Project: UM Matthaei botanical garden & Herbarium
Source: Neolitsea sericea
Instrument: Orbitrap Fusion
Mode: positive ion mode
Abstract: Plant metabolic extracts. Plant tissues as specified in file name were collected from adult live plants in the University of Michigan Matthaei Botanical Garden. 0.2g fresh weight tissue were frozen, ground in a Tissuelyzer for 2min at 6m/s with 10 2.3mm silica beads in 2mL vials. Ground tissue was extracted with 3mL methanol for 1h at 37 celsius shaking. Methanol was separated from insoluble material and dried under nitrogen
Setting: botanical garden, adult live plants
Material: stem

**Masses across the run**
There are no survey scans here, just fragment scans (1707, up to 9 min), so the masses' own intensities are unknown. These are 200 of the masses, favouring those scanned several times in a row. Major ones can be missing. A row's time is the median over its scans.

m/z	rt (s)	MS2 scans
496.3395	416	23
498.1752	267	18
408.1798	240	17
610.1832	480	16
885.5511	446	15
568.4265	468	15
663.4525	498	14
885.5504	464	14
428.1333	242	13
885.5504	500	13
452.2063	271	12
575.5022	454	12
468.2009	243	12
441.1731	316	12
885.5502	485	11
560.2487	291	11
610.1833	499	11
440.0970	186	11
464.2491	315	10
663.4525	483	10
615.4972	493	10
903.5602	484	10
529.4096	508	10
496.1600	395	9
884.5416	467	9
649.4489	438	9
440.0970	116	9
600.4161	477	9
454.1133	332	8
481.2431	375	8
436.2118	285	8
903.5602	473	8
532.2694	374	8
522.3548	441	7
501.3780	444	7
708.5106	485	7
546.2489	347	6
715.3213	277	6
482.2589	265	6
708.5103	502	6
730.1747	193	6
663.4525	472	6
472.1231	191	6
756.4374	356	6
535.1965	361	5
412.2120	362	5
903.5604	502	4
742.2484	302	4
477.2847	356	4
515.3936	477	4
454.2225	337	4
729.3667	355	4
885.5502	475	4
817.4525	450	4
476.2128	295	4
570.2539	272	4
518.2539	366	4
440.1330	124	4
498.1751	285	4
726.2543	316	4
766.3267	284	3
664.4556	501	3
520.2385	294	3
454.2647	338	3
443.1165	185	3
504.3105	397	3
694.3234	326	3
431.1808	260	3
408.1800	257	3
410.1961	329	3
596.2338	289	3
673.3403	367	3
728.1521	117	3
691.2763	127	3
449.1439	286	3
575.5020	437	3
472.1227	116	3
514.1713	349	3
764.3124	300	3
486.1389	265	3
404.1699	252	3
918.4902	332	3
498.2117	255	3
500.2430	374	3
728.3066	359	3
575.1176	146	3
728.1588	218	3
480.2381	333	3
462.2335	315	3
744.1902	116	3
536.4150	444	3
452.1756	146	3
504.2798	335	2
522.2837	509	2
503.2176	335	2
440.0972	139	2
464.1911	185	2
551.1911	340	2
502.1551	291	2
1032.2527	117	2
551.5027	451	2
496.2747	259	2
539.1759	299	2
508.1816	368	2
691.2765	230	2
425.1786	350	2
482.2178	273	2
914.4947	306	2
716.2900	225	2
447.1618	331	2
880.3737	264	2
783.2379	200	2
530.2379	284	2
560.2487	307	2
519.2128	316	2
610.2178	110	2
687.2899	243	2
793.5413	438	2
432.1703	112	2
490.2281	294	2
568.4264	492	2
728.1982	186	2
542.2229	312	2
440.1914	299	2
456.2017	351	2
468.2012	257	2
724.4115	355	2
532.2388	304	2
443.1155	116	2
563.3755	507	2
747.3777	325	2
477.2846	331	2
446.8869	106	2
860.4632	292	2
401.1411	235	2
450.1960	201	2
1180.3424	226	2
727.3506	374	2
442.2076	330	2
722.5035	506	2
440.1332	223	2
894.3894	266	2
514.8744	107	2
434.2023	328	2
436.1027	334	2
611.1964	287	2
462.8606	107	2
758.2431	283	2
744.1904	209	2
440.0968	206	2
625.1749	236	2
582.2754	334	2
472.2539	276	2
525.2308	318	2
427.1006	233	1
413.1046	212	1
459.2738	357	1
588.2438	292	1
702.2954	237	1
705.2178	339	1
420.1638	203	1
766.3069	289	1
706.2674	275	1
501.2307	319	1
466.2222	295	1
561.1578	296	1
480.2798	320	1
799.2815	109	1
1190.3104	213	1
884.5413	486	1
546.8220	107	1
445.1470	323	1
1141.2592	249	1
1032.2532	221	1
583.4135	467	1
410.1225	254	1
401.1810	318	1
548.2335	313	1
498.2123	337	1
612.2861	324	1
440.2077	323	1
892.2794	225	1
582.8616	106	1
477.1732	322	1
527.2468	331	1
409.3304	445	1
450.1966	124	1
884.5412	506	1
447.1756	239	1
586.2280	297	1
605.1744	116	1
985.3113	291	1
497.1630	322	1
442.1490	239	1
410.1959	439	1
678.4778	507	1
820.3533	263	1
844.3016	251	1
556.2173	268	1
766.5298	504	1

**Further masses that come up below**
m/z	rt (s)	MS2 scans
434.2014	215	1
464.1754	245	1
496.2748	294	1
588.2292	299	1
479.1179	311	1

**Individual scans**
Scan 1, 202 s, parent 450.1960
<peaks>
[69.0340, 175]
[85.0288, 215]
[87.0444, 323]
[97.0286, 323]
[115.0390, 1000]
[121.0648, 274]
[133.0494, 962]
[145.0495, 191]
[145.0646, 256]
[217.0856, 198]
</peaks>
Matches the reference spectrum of osmanthuside H. Formula C19H28O11, ion [M+NH4]+, structure OCC1(O)COC(OCC2OC(OCCc3ccc(O)cc3)C(O)C(O)C2O)C1O. Ambiguous: Darendoside A (OCC1OC(OCCc2ccc(O)cc2)C(OC2OCC(O)(CO)C2O)C(O)C1O) fits too. Belongs to Organooxygen compounds.
Peak assignments:
  69.0340: C4H5O+
  85.0288: C4H5O2+
  87.0444: C4H7O2+
  97.0286: C5H5O2+
  115.0390: C5H7O3+
  121.0648: C8H9O+
  133.0494: C5H9O4+
  145.0495: C6H9O4+
  145.0646: C10H9O+
  217.0856: C13H13O3+

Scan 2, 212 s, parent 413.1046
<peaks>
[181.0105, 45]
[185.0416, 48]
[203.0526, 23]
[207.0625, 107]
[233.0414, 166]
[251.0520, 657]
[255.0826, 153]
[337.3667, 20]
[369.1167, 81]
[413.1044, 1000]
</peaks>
Neutral formula C16H22O11 ([M+Na]+); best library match Secologanoside 7-methyl ester, SMILES C1(OC2OC(CO)C(O)C(O)C2O)OC=C(C(=O)O)C(CC(=O)O)C1C=C. A positional isomer or stereoisomer could give the same spectrum. (Lipids and lipid-like molecules > Prenol lipids).
Peak assignments:
  181.0105: C6H6NaO5+
  185.0416: C6H10NaO5+
  203.0526: C6H12NaO6+
  207.0625: C9H12NaO4+
  233.0414: C10H10NaO5+ (loss of C6H12O6)
  251.0520: C10H12NaO6+ (loss of C6H10O5)
  255.0826: C10H16NaO6+ (loss of C6H6O5)
  369.1167: C15H22NaO9+ (loss of CO2)
  413.1044: C16H22NaO11+ precursor

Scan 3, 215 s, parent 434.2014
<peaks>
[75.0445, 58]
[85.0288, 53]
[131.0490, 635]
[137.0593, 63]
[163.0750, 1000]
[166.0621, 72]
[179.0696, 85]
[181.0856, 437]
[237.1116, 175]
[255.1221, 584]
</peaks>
[M+NH4]+ of C19H28O10; a weak lead is COc1cc(C=CCO)ccc1OC(CO)COC1OC(CO)C(O)C(O)C1O or something close to it. Estimated probability 0.52.
Ranked candidates for C19H28O10 [M+NH4]+:
  COc1cc(C=CCO)ccc1OC(CO)COC1OC(CO)C(O)C(O)C1O: 0.28
  COc1cc(C=CCOC(CO)COC2OC(CO)C(O)C(O)C2O)ccc1O: 0.13
  not listed: 0.59
Peak assignments:
  75.0445: C3H7O2+
  85.0288: C4H5O2+
  131.0490: C9H7O+
  137.0593: C8H9O2+
  163.0750: C10H11O2+
  179.0696: C10H11O3+
  181.0856: C10H13O3+
  237.1116: C13H17O4+ (loss of C6H15NO6)
  255.1221: C13H19O5+ (loss of C6H13NO5)

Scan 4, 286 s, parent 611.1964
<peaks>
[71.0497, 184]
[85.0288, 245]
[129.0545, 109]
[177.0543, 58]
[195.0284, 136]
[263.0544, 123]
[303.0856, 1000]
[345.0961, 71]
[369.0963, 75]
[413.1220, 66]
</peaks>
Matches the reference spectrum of Neohesperidin. Formula C28H34O15, ion [M+H]+, structure COc1ccc(C2CC(=O)c3c(O)cc(OC4OC(CO)C(O)C(O)C4OC4OC(C)C(O)C(O)C4O)cc3O2)cc1O. The spectrum does not separate it from Hesperidin (COc1ccc(C2CC(=O)c3c(O)cc(OC4OC(COC5OC(C)C(O)C(O)C5O)C(O)C(O)C4O)cc3O2)cc1O). Compound class: Phenylpropanoids and polyketides > Flavonoids.
Peak assignments:
  71.0497: C4H7O+
  85.0288: C4H5O2+
  129.0545: C6H9O3+
  177.0543: C10H9O3+
  195.0284: C9H7O5+
  263.0544: C13H11O6+
  303.0856: C16H15O6+
  345.0961: C18H17O7+
  369.0963: C20H17O7+
  413.1220: C22H21O8+ (loss of C6H14O7)

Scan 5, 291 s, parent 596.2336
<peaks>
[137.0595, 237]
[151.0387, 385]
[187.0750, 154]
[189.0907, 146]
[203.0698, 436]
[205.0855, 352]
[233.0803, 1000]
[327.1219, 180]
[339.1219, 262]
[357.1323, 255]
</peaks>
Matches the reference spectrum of 8-Hydroxypinoresinol-acetat. Formula C28H34O13, ion [M+NH4]+, structure COc1cc(C2OCC3(OC(C)=O)C(c4ccc(OC5OC(CO)C(O)C(O)C5O)c(OC)c4)OCC23)ccc1O. Isomers are not excluded. Compound class: Lignans, neolignans and related compounds / Lignan glycosides.
Peak assignments:
  137.0595: C8H9O2+
  151.0387: C8H7O3+
  187.0750: C12H11O2+
  189.0907: C12H13O2+
  203.0698: C12H11O3+
  205.0855: C12H13O3+
  233.0803: C13H13O4+
  327.1219: C19H19O5+
  339.1219: C20H19O5+
  357.1323: C20H21O6+

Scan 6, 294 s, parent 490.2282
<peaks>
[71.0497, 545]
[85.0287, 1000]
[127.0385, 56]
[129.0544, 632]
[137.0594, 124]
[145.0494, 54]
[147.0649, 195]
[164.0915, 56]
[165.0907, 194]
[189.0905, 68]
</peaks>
[M+NH4]+ of C22H32O11; a weak lead is Eugenol rutinoside, C=CCc1ccc(OC2OC(COC3OC(C)C(O)C(O)C3O)C(O)C(O)C2O)c(OC)c1 or something close to it. Estimated probability 0.52.
Ranked candidates for C22H32O11 [M+NH4]+:
  Eugenol rutinoside, C=CCc1ccc(OC2OC(COC3OC(C)C(O)C(O)C3O)C(O)C(O)C2O)c(OC)c1: 0.35
  not listed: 0.65
Peak assignments:
  71.0497: C4H7O+
  85.0287: C4H5O2+
  127.0385: C6H7O3+
  129.0544: C6H9O3+
  137.0594: C8H9O2+
  145.0494: C6H9O4+
  147.0649: C6H11O4+
  164.0915: C6H14NO4+
  165.0907: C10H13O2+
  189.0905: C12H13O2+

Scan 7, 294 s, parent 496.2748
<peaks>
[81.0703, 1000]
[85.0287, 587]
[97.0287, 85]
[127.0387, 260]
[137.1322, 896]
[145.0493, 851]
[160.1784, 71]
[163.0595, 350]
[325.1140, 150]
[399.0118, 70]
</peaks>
[M+NH4]+ of C22H38O11; a weak lead is Jasminoside N, CC(C)=CCCC(C)=CCOC1OC(COC2OC(CO)C(O)C(O)C2O)C(O)C(O)C1O or something close to it. Estimated probability 0.51. Class: Prenol lipids.
Ranked candidates for C22H38O11 [M+NH4]+:
  Jasminoside N, CC(C)=CCCC(C)=CCOC1OC(COC2OC(CO)C(O)C(O)C2O)C(O)C(O)C1O: 0.12
  C=CC(C)(CCC=C(C)C)OC1OC(CO)C(OC2OC(CO)C(O)C(O)C2O)C(O)C1O: 0.09
  CC(C)=CCCC(C)=CCOC1OC(CO)C(OC2OC(CO)C(O)C(O)C2O)C(O)C1O: 0.06
  C=CC(C)(CCC=C(C)C)OC1OC(COC2OC(CO)C(O)C(O)C2O)C(O)C(O)C1O (in silico): 0.03
  not listed: 0.70
Peak assignments:
  81.0703: C6H9+
  85.0287: C4H5O2+
  97.0287: C5H5O2+
  127.0387: C6H7O3+
  137.1322: C10H17+
  145.0493: C6H9O4+
  163.0595: C6H11O5+

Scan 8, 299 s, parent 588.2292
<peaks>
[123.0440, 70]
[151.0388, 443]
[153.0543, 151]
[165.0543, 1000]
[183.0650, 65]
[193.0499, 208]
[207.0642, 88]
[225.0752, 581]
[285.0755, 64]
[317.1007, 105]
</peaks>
[M+NH4]+ of C26H34O14; a weak lead is 2''-Methoxy-(S)-oleuropein, CC=C1C(OC2OC(CO)C(O)C(O)C2O)OC=C(C(=O)OC)C1CC(=O)OCC(OC)c1ccc(O)c(O)c1 or something close to it. Estimated probability 0.52. Class: Prenol lipids.
Ranked candidates for C26H34O14 [M+NH4]+:
  2''-Methoxy-(S)-oleuropein, CC=C1C(OC2OC(CO)C(O)C(O)C2O)OC=C(C(=O)OC)C1CC(=O)OCC(OC)c1ccc(O)c(O)c1: 0.41
  not listed: 0.59
Peak assignments:
  123.0440: C7H7O2+
  151.0388: C8H7O3+
  153.0543: C8H9O3+
  165.0543: C9H9O3+
  183.0650: C9H11O4+
  193.0499: C10H9O4+
  207.0642: C11H11O4+
  225.0752: C11H13O5+
  285.0755: C16H13O5+
  317.1007: C17H17O6+

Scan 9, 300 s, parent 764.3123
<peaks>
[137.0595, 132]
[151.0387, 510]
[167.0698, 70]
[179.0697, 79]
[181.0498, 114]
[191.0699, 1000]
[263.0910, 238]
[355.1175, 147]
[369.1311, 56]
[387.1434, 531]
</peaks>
[M+NH4]+ of C37H46O16; a weak lead is COc1cc(C2OC(c3cc(OC)c(OC(CO)C(O)c4ccc(OC5OC(CO)C(O)C(O)C5O)c(OC)c4)c(OC)c3)C3COCC23)ccc1O or something close to it. Estimated probability 0.52. Class: Lignan glycosides.
Peak assignments:
  137.0595: C8H9O2+
  151.0387: C8H7O3+
  167.0698: C9H11O3+
  179.0697: C10H11O3+
  181.0498: C9H9O4+
  191.0699: C11H11O3+
  263.0910: C14H15O5+
  355.1175: C20H19O6+
  387.1434: C21H23O7+

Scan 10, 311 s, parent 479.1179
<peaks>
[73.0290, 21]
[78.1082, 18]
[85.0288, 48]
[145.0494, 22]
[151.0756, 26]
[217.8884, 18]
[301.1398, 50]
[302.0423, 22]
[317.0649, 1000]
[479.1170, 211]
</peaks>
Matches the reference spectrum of Isorhamnetin-3-O-glucoside. Formula C22H22O12, ion [M+H]+, structure COc1cc(-c2oc3cc(O)cc(O)c3c(=O)c2OC2OC(CO)C(O)C(O)C2O)ccc1O. The isomer Rhamnetin 3-galactoside (COc1cc(O)c2c(=O)c(OC3OC(CO)C(O)C(O)C3O)c(-c3ccc(O)c(O)c3)oc2c1) fits about as well. Belongs to Flavonoids.
Peak assignments:
  85.0288: C4H5O2+
  145.0494: C6H9O4+
  317.0649: C16H13O7+ (loss of C6H10O5)
  479.1170: C22H23O12+ precursor

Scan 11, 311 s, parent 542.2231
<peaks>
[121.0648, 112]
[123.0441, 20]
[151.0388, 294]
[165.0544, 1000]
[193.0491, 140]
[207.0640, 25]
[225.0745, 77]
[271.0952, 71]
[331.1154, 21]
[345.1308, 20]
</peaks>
[M+NH4]+ of C25H32O12; a weak lead is Ligstroside, CC=C1C(OC2OC(CO)C(O)C(O)C2O)OC=C(C(=O)OC)C1CC(=O)OCCc1ccc(O)cc1 or something close to it. Estimated probability 0.52. Class: Prenol lipids.
Ranked candidates for C25H32O12 [M+NH4]+:
  Ligstroside, CC=C1C(OC2OC(CO)C(O)C(O)C2O)OC=C(C(=O)OC)C1CC(=O)OCCc1ccc(O)cc1: 0.24
  CC=C1C(OC2OC(CO)C(O)C(O)C2O)OC=C(C(=O)OC)C1CC(=O)Oc1ccc(CCO)cc1: 0.09
  not listed: 0.67
Peak assignments:
  121.0648: C8H9O+
  151.0388: C8H7O3+
  165.0544: C9H9O3+
  193.0491: C10H9O4+
  225.0745: C11H13O5+
  271.0952: C16H15O4+

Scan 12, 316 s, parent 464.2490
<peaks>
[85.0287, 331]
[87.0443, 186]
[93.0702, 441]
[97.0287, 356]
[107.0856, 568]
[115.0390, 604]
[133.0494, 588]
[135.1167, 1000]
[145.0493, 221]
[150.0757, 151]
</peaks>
Level 2: C21H34O10 | [M+NH4]+ | CC1(C)C2CC=C(COC3OC(COC4OCC(O)(CO)C4O)C(O)C(O)C3O)C1C2 Alternative with the same formula: [(1S,5R)-6,6-Dimethylbicyclo[3.1.1]hept-2-en-2-yl]methyl 6-O-alpha-L-arabinopyranosyl-beta-D-glucopyranoside (CC1(C)C2CC=C(COC3OC(COC4OCC(O)C(O)C4O)C(O)C(O)C3O)C1C2). (Prenol lipids).
Peak assignments:
  85.0287: C4H5O2+
  87.0443: C4H7O2+
  93.0702: C7H9+
  97.0287: C5H5O2+
  107.0856: C8H11+
  115.0390: C5H7O3+
  133.0494: C5H9O4+
  135.1167: C10H15+
  145.0493: C6H9O4+
  150.0757: C5H12NO4+

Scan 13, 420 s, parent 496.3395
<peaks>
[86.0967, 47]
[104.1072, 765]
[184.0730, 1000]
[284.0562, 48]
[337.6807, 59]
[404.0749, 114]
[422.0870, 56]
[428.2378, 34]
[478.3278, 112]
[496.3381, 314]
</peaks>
lysophosphatidylcholine; LPC 16:0; C24H50NO7P; [M+H]+. The spectrum gives chain length, not branching or attachment site.
Peak assignments:
  86.0967: C5H12N+
  104.1072: C5H14NO+
  184.0730: C5H15NO4P+
  478.3278: C24H49NO6P+ (loss of H2O)
  496.3381: C24H51NO7P+ precursor

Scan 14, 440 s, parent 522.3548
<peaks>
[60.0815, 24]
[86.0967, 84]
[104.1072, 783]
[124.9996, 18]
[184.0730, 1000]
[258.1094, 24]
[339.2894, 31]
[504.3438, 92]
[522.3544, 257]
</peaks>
LPC 18:1, C26H52NO7P, [M+H]+; lysophosphatidylcholine by its class-specific fragments.
Peak assignments:
  86.0967: C5H12N+
  104.1072: C5H14NO+
  184.0730: C5H15NO4P+
  504.3438: C26H51NO6P+ (loss of H2O)
  522.3544: C26H53NO7P+ precursor

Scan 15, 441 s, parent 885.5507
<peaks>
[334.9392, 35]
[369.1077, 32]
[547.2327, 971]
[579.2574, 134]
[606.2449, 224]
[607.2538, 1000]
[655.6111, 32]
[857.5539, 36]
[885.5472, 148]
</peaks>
[M+H]+ of C55H72N4O6; a weak lead is Pheophytin-b, C=Cc1c(C)c2cc3nc(c4c5[nH]c(cc6nc(cc1[nH]2)C(C=O)=C6CC)c(C)c5C(=O)C4C(=O)OC)C(CCC(=O)OCC=C(C)CCCC(C)CCCC(C)CCCC(C)C)C3C or something close to it. Estimated probability 0.67. Class: Tetrapyrroles and derivatives.
Peak assignments:
  547.2327: C33H31N4O4+
  579.2574: C34H35N4O5+
  606.2449: C35H34N4O6+•
  607.2538: C35H35N4O6+
  885.5472: C55H73N4O6+ precursor

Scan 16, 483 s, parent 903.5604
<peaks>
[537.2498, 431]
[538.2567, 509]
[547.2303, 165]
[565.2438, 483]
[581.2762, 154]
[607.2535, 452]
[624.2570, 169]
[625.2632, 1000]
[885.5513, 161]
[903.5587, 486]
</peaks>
[M+H]+ of C55H74N4O7; a weak lead is C=Cc1c(C)c2cc3nc(c4c5nc(cc6[nH]c(cc1[nH]2)c(C)c6CC)C(C)=C5C(=O)OC4(O)C(=O)OC)C(CCC(=O)OCC=C(C)CCCC(C)CCCC(C)CCCC(C)C)C3C or something close to it. Estimated probability 0.63. Class: Tetrapyrroles and derivatives.
Peak assignments:
  537.2498: C32H33N4O4+
  547.2303: C30H33N3O7+•
  565.2438: C33H33N4O5+
  581.2762: C34H37N4O5+
  607.2535: C35H35N4O6+
  624.2570: C35H36N4O7+•
  625.2632: C35H37N4O7+
  885.5513: C55H73N4O6+ (loss of H2O)
  903.5587: C55H75N4O7+ precursor

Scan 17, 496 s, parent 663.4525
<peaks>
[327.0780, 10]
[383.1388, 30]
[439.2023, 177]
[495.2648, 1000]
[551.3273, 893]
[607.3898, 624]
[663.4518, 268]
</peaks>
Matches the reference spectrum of Tris(2,4-di-tert-butylphenyl)phosphate. Formula C42H63O4P, ion [M+H]+, structure CC(C)(C)c1ccc(OP(=O)(Oc2ccc(C(C)(C)C)cc2C(C)(C)C)Oc2ccc(C(C)(C)C)cc2C(C)(C)C)c(C(C)(C)C)c1. Class: Organic acids and derivatives / Organic phosphoric acids and derivatives.
Peak assignments:
  383.1388: C22H24O4P+
  439.2023: C26H32O4P+
  495.2648: C30H40O4P+ (loss of C12H24)
  551.3273: C34H48O4P+ (loss of C8H16)
  607.3898: C38H56O4P+ (loss of C4H8)
  663.4518: C42H64O4P+ precursor

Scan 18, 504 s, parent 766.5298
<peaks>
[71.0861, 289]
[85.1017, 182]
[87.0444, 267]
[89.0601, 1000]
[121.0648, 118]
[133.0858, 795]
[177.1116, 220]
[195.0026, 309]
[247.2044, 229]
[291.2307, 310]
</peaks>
[M+NH4]+ of C39H72O13; a weak lead is CCCCCCCCCc1ccc(OCCOCCOCCOCCOCCOCCOCCOCCOCCOCCOCCOCCO)cc1 or something close to it. Estimated probability 0.52.
Ranked candidates for C39H72O13 [M+NH4]+:
  CCCCCCCCCc1ccc(OCCOCCOCCOCCOCCOCCOCCOCCOCCOCCOCCOCCO)cc1: 0.33
  CCCCCCC(C)(C)c1ccc(OCCOCCOCCOCCOCCOCCOCCOCCOCCOCCOCCOCCO)cc1: 0.04
  not listed: 0.63
Peak assignments:
  71.0861: C5H11+
  85.1017: C6H13+
  87.0444: C4H7O2+
  89.0601: C4H9O2+
  121.0648: C8H9O+
  133.0858: C6H13O3+
  177.1116: C8H17O4+
  291.2307: C19H31O2+

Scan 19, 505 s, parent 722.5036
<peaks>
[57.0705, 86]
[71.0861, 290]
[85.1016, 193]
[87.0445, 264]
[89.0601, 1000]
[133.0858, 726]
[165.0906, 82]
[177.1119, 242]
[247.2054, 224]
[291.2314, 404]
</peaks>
[M+NH4]+ of C37H68O12; a weak lead is CCCCCCCCCc1ccc(OCCOCCOCCOCCOCCOCCOCCOCCOCCOCCOCCO)cc1 or something close to it. Estimated probability 0.53. Class: Phenol ethers.
Ranked candidates for C37H68O12 [M+NH4]+:
  CCCCCCCCCc1ccc(OCCOCCOCCOCCOCCOCCOCCOCCOCCOCCOCCO)cc1: 0.37
  CCCCCCC(C)(C)c1ccc(OCCOCCOCCOCCOCCOCCOCCOCCOCCOCCOCCO)cc1: 0.11
  CCC(C)CCC(CC)c1ccc(OCCOCCOCCOCCOCCOCCOCCOCCOCCOCCOCCO)cc1: 0.06
  not listed: 0.46
Peak assignments:
  57.0705: C4H9+
  71.0861: C5H11+
  85.1016: C6H13+
  87.0445: C4H7O2+
  89.0601: C4H9O2+
  133.0858: C6H13O3+
  165.0906: C10H13O2+
  177.1119: C8H17O4+
  247.2054: C17H27O+
  291.2314: C19H31O2+

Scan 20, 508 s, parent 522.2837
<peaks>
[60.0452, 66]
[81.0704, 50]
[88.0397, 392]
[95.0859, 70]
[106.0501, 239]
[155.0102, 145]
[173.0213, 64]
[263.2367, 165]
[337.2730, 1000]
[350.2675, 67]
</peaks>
A weak lead: LPS 18:2, C24H44NO9P, [M+H]+. Estimated probability 0.64.
Peak assignments:
  60.0452: C2H6NO+
  81.0704: C6H9+
  88.0397: C3H6NO2+
  95.0859: C7H11+
  106.0501: C3H8NO3+
  155.0102: C3H8O5P+
  173.0213: C3H10O6P+
  263.2367: C18H31O+
  337.2730: C21H37O3+ (loss of C3H8NO6P)
  350.2675: C21H36NO3+ (loss of C3H9O6P)

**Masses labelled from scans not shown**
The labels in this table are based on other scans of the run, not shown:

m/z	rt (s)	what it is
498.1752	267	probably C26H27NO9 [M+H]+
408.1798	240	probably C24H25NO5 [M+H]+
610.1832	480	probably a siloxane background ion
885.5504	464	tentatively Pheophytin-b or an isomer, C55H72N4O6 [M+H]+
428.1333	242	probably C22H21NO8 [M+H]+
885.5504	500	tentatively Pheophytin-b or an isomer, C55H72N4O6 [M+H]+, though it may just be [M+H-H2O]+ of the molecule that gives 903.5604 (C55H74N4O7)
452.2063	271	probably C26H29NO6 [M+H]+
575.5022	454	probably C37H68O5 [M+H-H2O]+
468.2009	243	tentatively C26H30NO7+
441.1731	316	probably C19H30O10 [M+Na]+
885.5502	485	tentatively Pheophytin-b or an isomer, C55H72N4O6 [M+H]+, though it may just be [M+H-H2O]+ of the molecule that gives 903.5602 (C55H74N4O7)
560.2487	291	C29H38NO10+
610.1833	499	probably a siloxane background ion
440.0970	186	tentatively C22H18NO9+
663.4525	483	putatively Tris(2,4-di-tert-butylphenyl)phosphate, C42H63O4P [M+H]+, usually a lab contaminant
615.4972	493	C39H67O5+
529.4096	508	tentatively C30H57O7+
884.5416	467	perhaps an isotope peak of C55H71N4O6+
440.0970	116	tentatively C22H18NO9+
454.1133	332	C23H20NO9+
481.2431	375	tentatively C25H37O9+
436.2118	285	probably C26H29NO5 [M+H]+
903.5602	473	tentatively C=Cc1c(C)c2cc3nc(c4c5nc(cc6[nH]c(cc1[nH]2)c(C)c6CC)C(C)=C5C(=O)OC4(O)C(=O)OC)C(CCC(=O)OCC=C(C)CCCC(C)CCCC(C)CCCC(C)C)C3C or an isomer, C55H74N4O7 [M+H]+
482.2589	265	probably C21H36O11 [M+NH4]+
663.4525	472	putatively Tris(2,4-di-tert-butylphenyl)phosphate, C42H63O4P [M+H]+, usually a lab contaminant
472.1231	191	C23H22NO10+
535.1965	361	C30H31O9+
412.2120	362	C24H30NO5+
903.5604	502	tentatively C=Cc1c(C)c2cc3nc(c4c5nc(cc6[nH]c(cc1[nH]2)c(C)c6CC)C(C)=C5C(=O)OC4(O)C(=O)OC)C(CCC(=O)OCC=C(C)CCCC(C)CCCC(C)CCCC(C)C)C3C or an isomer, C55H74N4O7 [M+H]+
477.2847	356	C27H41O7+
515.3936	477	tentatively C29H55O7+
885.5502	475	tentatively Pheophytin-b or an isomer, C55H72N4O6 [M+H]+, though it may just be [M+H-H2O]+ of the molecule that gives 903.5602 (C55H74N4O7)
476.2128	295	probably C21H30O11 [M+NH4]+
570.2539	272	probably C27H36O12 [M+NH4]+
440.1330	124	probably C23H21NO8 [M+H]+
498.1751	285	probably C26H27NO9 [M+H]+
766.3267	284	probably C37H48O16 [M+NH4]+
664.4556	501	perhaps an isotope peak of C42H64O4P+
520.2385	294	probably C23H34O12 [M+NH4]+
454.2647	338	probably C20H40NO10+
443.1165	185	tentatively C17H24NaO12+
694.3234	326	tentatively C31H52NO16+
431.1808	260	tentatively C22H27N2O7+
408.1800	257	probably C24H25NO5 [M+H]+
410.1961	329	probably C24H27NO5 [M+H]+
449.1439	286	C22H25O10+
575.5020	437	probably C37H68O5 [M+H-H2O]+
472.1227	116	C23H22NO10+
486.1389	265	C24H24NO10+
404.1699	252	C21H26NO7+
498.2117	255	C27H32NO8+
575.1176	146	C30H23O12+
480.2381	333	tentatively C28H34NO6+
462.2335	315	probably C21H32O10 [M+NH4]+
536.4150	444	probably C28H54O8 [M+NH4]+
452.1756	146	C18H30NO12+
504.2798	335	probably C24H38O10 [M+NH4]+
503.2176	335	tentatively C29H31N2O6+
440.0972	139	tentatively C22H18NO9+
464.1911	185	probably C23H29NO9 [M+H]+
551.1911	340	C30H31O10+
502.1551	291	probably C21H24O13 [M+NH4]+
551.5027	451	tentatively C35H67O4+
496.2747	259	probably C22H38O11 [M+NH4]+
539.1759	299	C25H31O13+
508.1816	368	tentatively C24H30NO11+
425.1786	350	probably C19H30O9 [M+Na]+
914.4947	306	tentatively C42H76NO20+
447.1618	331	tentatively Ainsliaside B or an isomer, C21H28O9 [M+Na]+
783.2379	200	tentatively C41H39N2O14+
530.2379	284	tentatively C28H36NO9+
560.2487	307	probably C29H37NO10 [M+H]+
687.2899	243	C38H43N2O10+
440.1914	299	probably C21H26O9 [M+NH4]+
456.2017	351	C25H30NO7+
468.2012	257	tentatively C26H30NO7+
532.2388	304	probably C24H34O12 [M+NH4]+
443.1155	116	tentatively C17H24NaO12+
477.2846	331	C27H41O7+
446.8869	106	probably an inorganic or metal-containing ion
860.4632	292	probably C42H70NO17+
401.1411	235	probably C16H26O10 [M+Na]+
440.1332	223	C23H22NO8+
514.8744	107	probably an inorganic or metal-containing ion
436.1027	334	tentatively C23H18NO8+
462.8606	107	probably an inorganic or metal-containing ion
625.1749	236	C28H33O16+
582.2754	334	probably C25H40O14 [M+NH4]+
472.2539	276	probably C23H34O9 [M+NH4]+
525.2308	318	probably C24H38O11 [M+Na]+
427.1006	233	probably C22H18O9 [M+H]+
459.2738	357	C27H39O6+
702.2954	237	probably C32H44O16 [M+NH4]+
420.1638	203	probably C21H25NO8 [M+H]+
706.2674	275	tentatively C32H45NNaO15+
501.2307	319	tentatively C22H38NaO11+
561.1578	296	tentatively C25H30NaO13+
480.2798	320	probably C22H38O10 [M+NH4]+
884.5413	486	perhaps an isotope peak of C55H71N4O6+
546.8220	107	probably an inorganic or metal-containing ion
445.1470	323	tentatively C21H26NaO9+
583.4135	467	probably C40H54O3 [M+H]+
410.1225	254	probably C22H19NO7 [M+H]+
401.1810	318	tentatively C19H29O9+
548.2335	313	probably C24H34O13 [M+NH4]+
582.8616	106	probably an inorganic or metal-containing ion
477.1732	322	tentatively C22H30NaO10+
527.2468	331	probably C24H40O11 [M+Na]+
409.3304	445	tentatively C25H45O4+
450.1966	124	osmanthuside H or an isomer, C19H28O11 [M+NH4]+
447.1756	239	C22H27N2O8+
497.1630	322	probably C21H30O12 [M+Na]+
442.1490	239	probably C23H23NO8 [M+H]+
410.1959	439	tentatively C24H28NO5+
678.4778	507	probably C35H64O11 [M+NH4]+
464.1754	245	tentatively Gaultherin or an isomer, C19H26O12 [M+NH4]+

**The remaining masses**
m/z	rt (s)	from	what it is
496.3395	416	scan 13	LPC 16:0, C24H50NO7P [M+H]+
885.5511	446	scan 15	tentatively Pheophytin-b or an isomer, C55H72N4O6 [M+H]+
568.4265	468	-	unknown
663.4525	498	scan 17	putatively Tris(2,4-di-tert-butylphenyl)phosphate, C42H63O4P [M+H]+, usually a lab contaminant
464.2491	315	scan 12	putatively CC1(C)C2CC=C(COC3OC(COC4OCC(O)(CO)C4O)C(O)C(O)C3O)C1C2 or an isomer, C21H34O10 [M+NH4]+
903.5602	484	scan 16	tentatively C=Cc1c(C)c2cc3nc(c4c5nc(cc6[nH]c(cc1[nH]2)c(C)c6CC)C(C)=C5C(=O)OC4(O)C(=O)OC)C(CCC(=O)OCC=C(C)CCCC(C)CCCC(C)CCCC(C)C)C3C or an isomer, C55H74N4O7 [M+H]+
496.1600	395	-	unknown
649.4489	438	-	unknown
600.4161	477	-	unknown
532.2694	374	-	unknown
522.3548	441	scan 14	LPC 18:1, C26H52NO7P [M+H]+
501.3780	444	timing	probably [M+H-H2O]+ of the molecule that gives 536.4150 (C28H54O8)
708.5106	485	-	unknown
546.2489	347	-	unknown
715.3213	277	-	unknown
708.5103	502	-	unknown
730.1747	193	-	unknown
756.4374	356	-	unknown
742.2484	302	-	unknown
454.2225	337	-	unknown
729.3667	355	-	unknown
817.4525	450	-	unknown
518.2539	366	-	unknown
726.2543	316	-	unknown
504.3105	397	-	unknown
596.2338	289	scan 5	putatively 8-Hydroxypinoresinol-acetat or an isomer, C28H34O13 [M+NH4]+
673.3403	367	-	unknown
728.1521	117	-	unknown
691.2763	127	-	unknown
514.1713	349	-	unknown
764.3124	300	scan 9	tentatively COc1cc(C2OC(c3cc(OC)c(OC(CO)C(O)c4ccc(OC5OC(CO)C(O)C(O)C5O)c(OC)c4)c(OC)c3)C3COCC23)ccc1O or an isomer, C37H46O16 [M+NH4]+
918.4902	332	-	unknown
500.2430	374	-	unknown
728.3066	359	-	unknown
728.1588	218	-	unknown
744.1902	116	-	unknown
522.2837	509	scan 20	tentatively LPS 18:2, C24H44NO9P [M+H]+
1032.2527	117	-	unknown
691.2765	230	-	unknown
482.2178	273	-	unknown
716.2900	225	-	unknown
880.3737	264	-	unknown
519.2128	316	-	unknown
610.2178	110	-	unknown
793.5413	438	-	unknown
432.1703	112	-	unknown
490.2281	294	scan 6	tentatively Eugenol rutinoside or an isomer, C22H32O11 [M+NH4]+
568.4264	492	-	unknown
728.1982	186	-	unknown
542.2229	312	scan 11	tentatively Ligstroside or an isomer, C25H32O12 [M+NH4]+
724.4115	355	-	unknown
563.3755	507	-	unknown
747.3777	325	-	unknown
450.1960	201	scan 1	putatively osmanthuside H or an isomer, C19H28O11 [M+NH4]+
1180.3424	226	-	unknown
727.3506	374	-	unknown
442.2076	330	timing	probably [M+NH4]+ of the molecule that gives 447.1618 (tentatively Ainsliaside B or an isomer)
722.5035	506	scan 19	tentatively CCCCCCCCCc1ccc(OCCOCCOCCOCCOCCOCCOCCOCCOCCOCCOCCO)cc1 or an isomer, C37H68O12 [M+NH4]+, usually a lab contaminant
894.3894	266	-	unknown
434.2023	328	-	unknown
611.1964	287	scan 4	putatively Neohesperidin or an isomer, C28H34O15 [M+H]+
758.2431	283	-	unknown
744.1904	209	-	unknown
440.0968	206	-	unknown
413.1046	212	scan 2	putatively Secologanoside 7-methyl ester or an isomer, C16H22O11 [M+Na]+
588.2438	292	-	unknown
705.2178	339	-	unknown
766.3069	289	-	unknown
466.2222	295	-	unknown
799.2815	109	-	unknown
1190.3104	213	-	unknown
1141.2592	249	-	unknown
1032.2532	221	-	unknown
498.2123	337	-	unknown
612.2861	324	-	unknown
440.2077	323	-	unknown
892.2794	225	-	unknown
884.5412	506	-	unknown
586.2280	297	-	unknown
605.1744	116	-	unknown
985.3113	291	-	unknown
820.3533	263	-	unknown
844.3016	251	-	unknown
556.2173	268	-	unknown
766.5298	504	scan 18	tentatively CCCCCCCCCc1ccc(OCCOCCOCCOCCOCCOCCOCCOCCOCCOCCOCCOCCO)cc1 or an isomer, C39H72O13 [M+NH4]+, usually a lab contaminant
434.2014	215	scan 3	tentatively COc1cc(C=CCO)ccc1OC(CO)COC1OC(CO)C(O)C(O)C1O or an isomer, C19H28O10 [M+NH4]+
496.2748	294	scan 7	tentatively Jasminoside N or an isomer, C22H38O11 [M+NH4]+
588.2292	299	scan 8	tentatively 2''-Methoxy-(S)-oleuropein or an isomer, C26H34O14 [M+NH4]+
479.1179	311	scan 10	putatively Isorhamnetin-3-O-glucoside or an isomer, C22H22O12 [M+H]+

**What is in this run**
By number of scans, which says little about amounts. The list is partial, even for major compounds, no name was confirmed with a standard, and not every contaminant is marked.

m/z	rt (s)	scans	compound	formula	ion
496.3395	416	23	LPC 16:0	C24H50NO7P	[M+H]+
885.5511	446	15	tentatively Pheophytin-b or an isomer	C55H72N4O6	[M+H]+
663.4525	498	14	putatively Tris(2,4-di-tert-butylphenyl)phosphate, usually a lab contaminant	C42H63O4P	[M+H]+
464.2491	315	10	putatively CC1(C)C2CC=C(COC3OC(COC4OCC(O)(CO)C4O)C(O)C(O)C3O)C1C2 or an isomer	C21H34O10	[M+NH4]+
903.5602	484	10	tentatively C=Cc1c(C)c2cc3nc(c4c5nc(cc6[nH]c(cc1[nH]2)c(C)c6CC)C(C)=C5C(=O)OC4(O)C(=O)OC)C(CCC(=O)OCC=C(C)CCCC(C)CCCC(C)CCCC(C)C)C3C or an isomer	C55H74N4O7	[M+H]+
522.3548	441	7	LPC 18:1	C26H52NO7P	[M+H]+
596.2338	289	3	putatively 8-Hydroxypinoresinol-acetat or an isomer	C28H34O13	[M+NH4]+
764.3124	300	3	tentatively COc1cc(C2OC(c3cc(OC)c(OC(CO)C(O)c4ccc(OC5OC(CO)C(O)C(O)C5O)c(OC)c4)c(OC)c3)C3COCC23)ccc1O or an isomer	C37H46O16	[M+NH4]+
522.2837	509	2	tentatively LPS 18:2	C24H44NO9P	[M+H]+
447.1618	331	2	tentatively Ainsliaside B or an isomer	C21H28O9	[M+Na]+
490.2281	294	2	tentatively Eugenol rutinoside or an isomer	C22H32O11	[M+NH4]+
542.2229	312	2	tentatively Ligstroside or an isomer	C25H32O12	[M+NH4]+
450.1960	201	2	putatively osmanthuside H or an isomer	C19H28O11	[M+NH4]+
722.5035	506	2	tentatively CCCCCCCCCc1ccc(OCCOCCOCCOCCOCCOCCOCCOCCOCCOCCOCCO)cc1 or an isomer, usually a lab contaminant	C37H68O12	[M+NH4]+
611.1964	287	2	putatively Neohesperidin or an isomer	C28H34O15	[M+H]+
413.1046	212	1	putatively Secologanoside 7-methyl ester or an isomer	C16H22O11	[M+Na]+
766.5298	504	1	tentatively CCCCCCCCCc1ccc(OCCOCCOCCOCCOCCOCCOCCOCCOCCOCCOCCOCCO)cc1 or an isomer, usually a lab contaminant	C39H72O13	[M+NH4]+
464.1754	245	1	tentatively Gaultherin or an isomer	C19H26O12	[M+NH4]+
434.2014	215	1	tentatively COc1cc(C=CCO)ccc1OC(CO)COC1OC(CO)C(O)C(O)C1O or an isomer	C19H28O10	[M+NH4]+
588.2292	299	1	tentatively 2''-Methoxy-(S)-oleuropein or an isomer	C26H34O14	[M+NH4]+
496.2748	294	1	tentatively Jasminoside N or an isomer	C22H38O11	[M+NH4]+
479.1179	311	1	putatively Isorhamnetin-3-O-glucoside or an isomer	C22H22O12	[M+H]+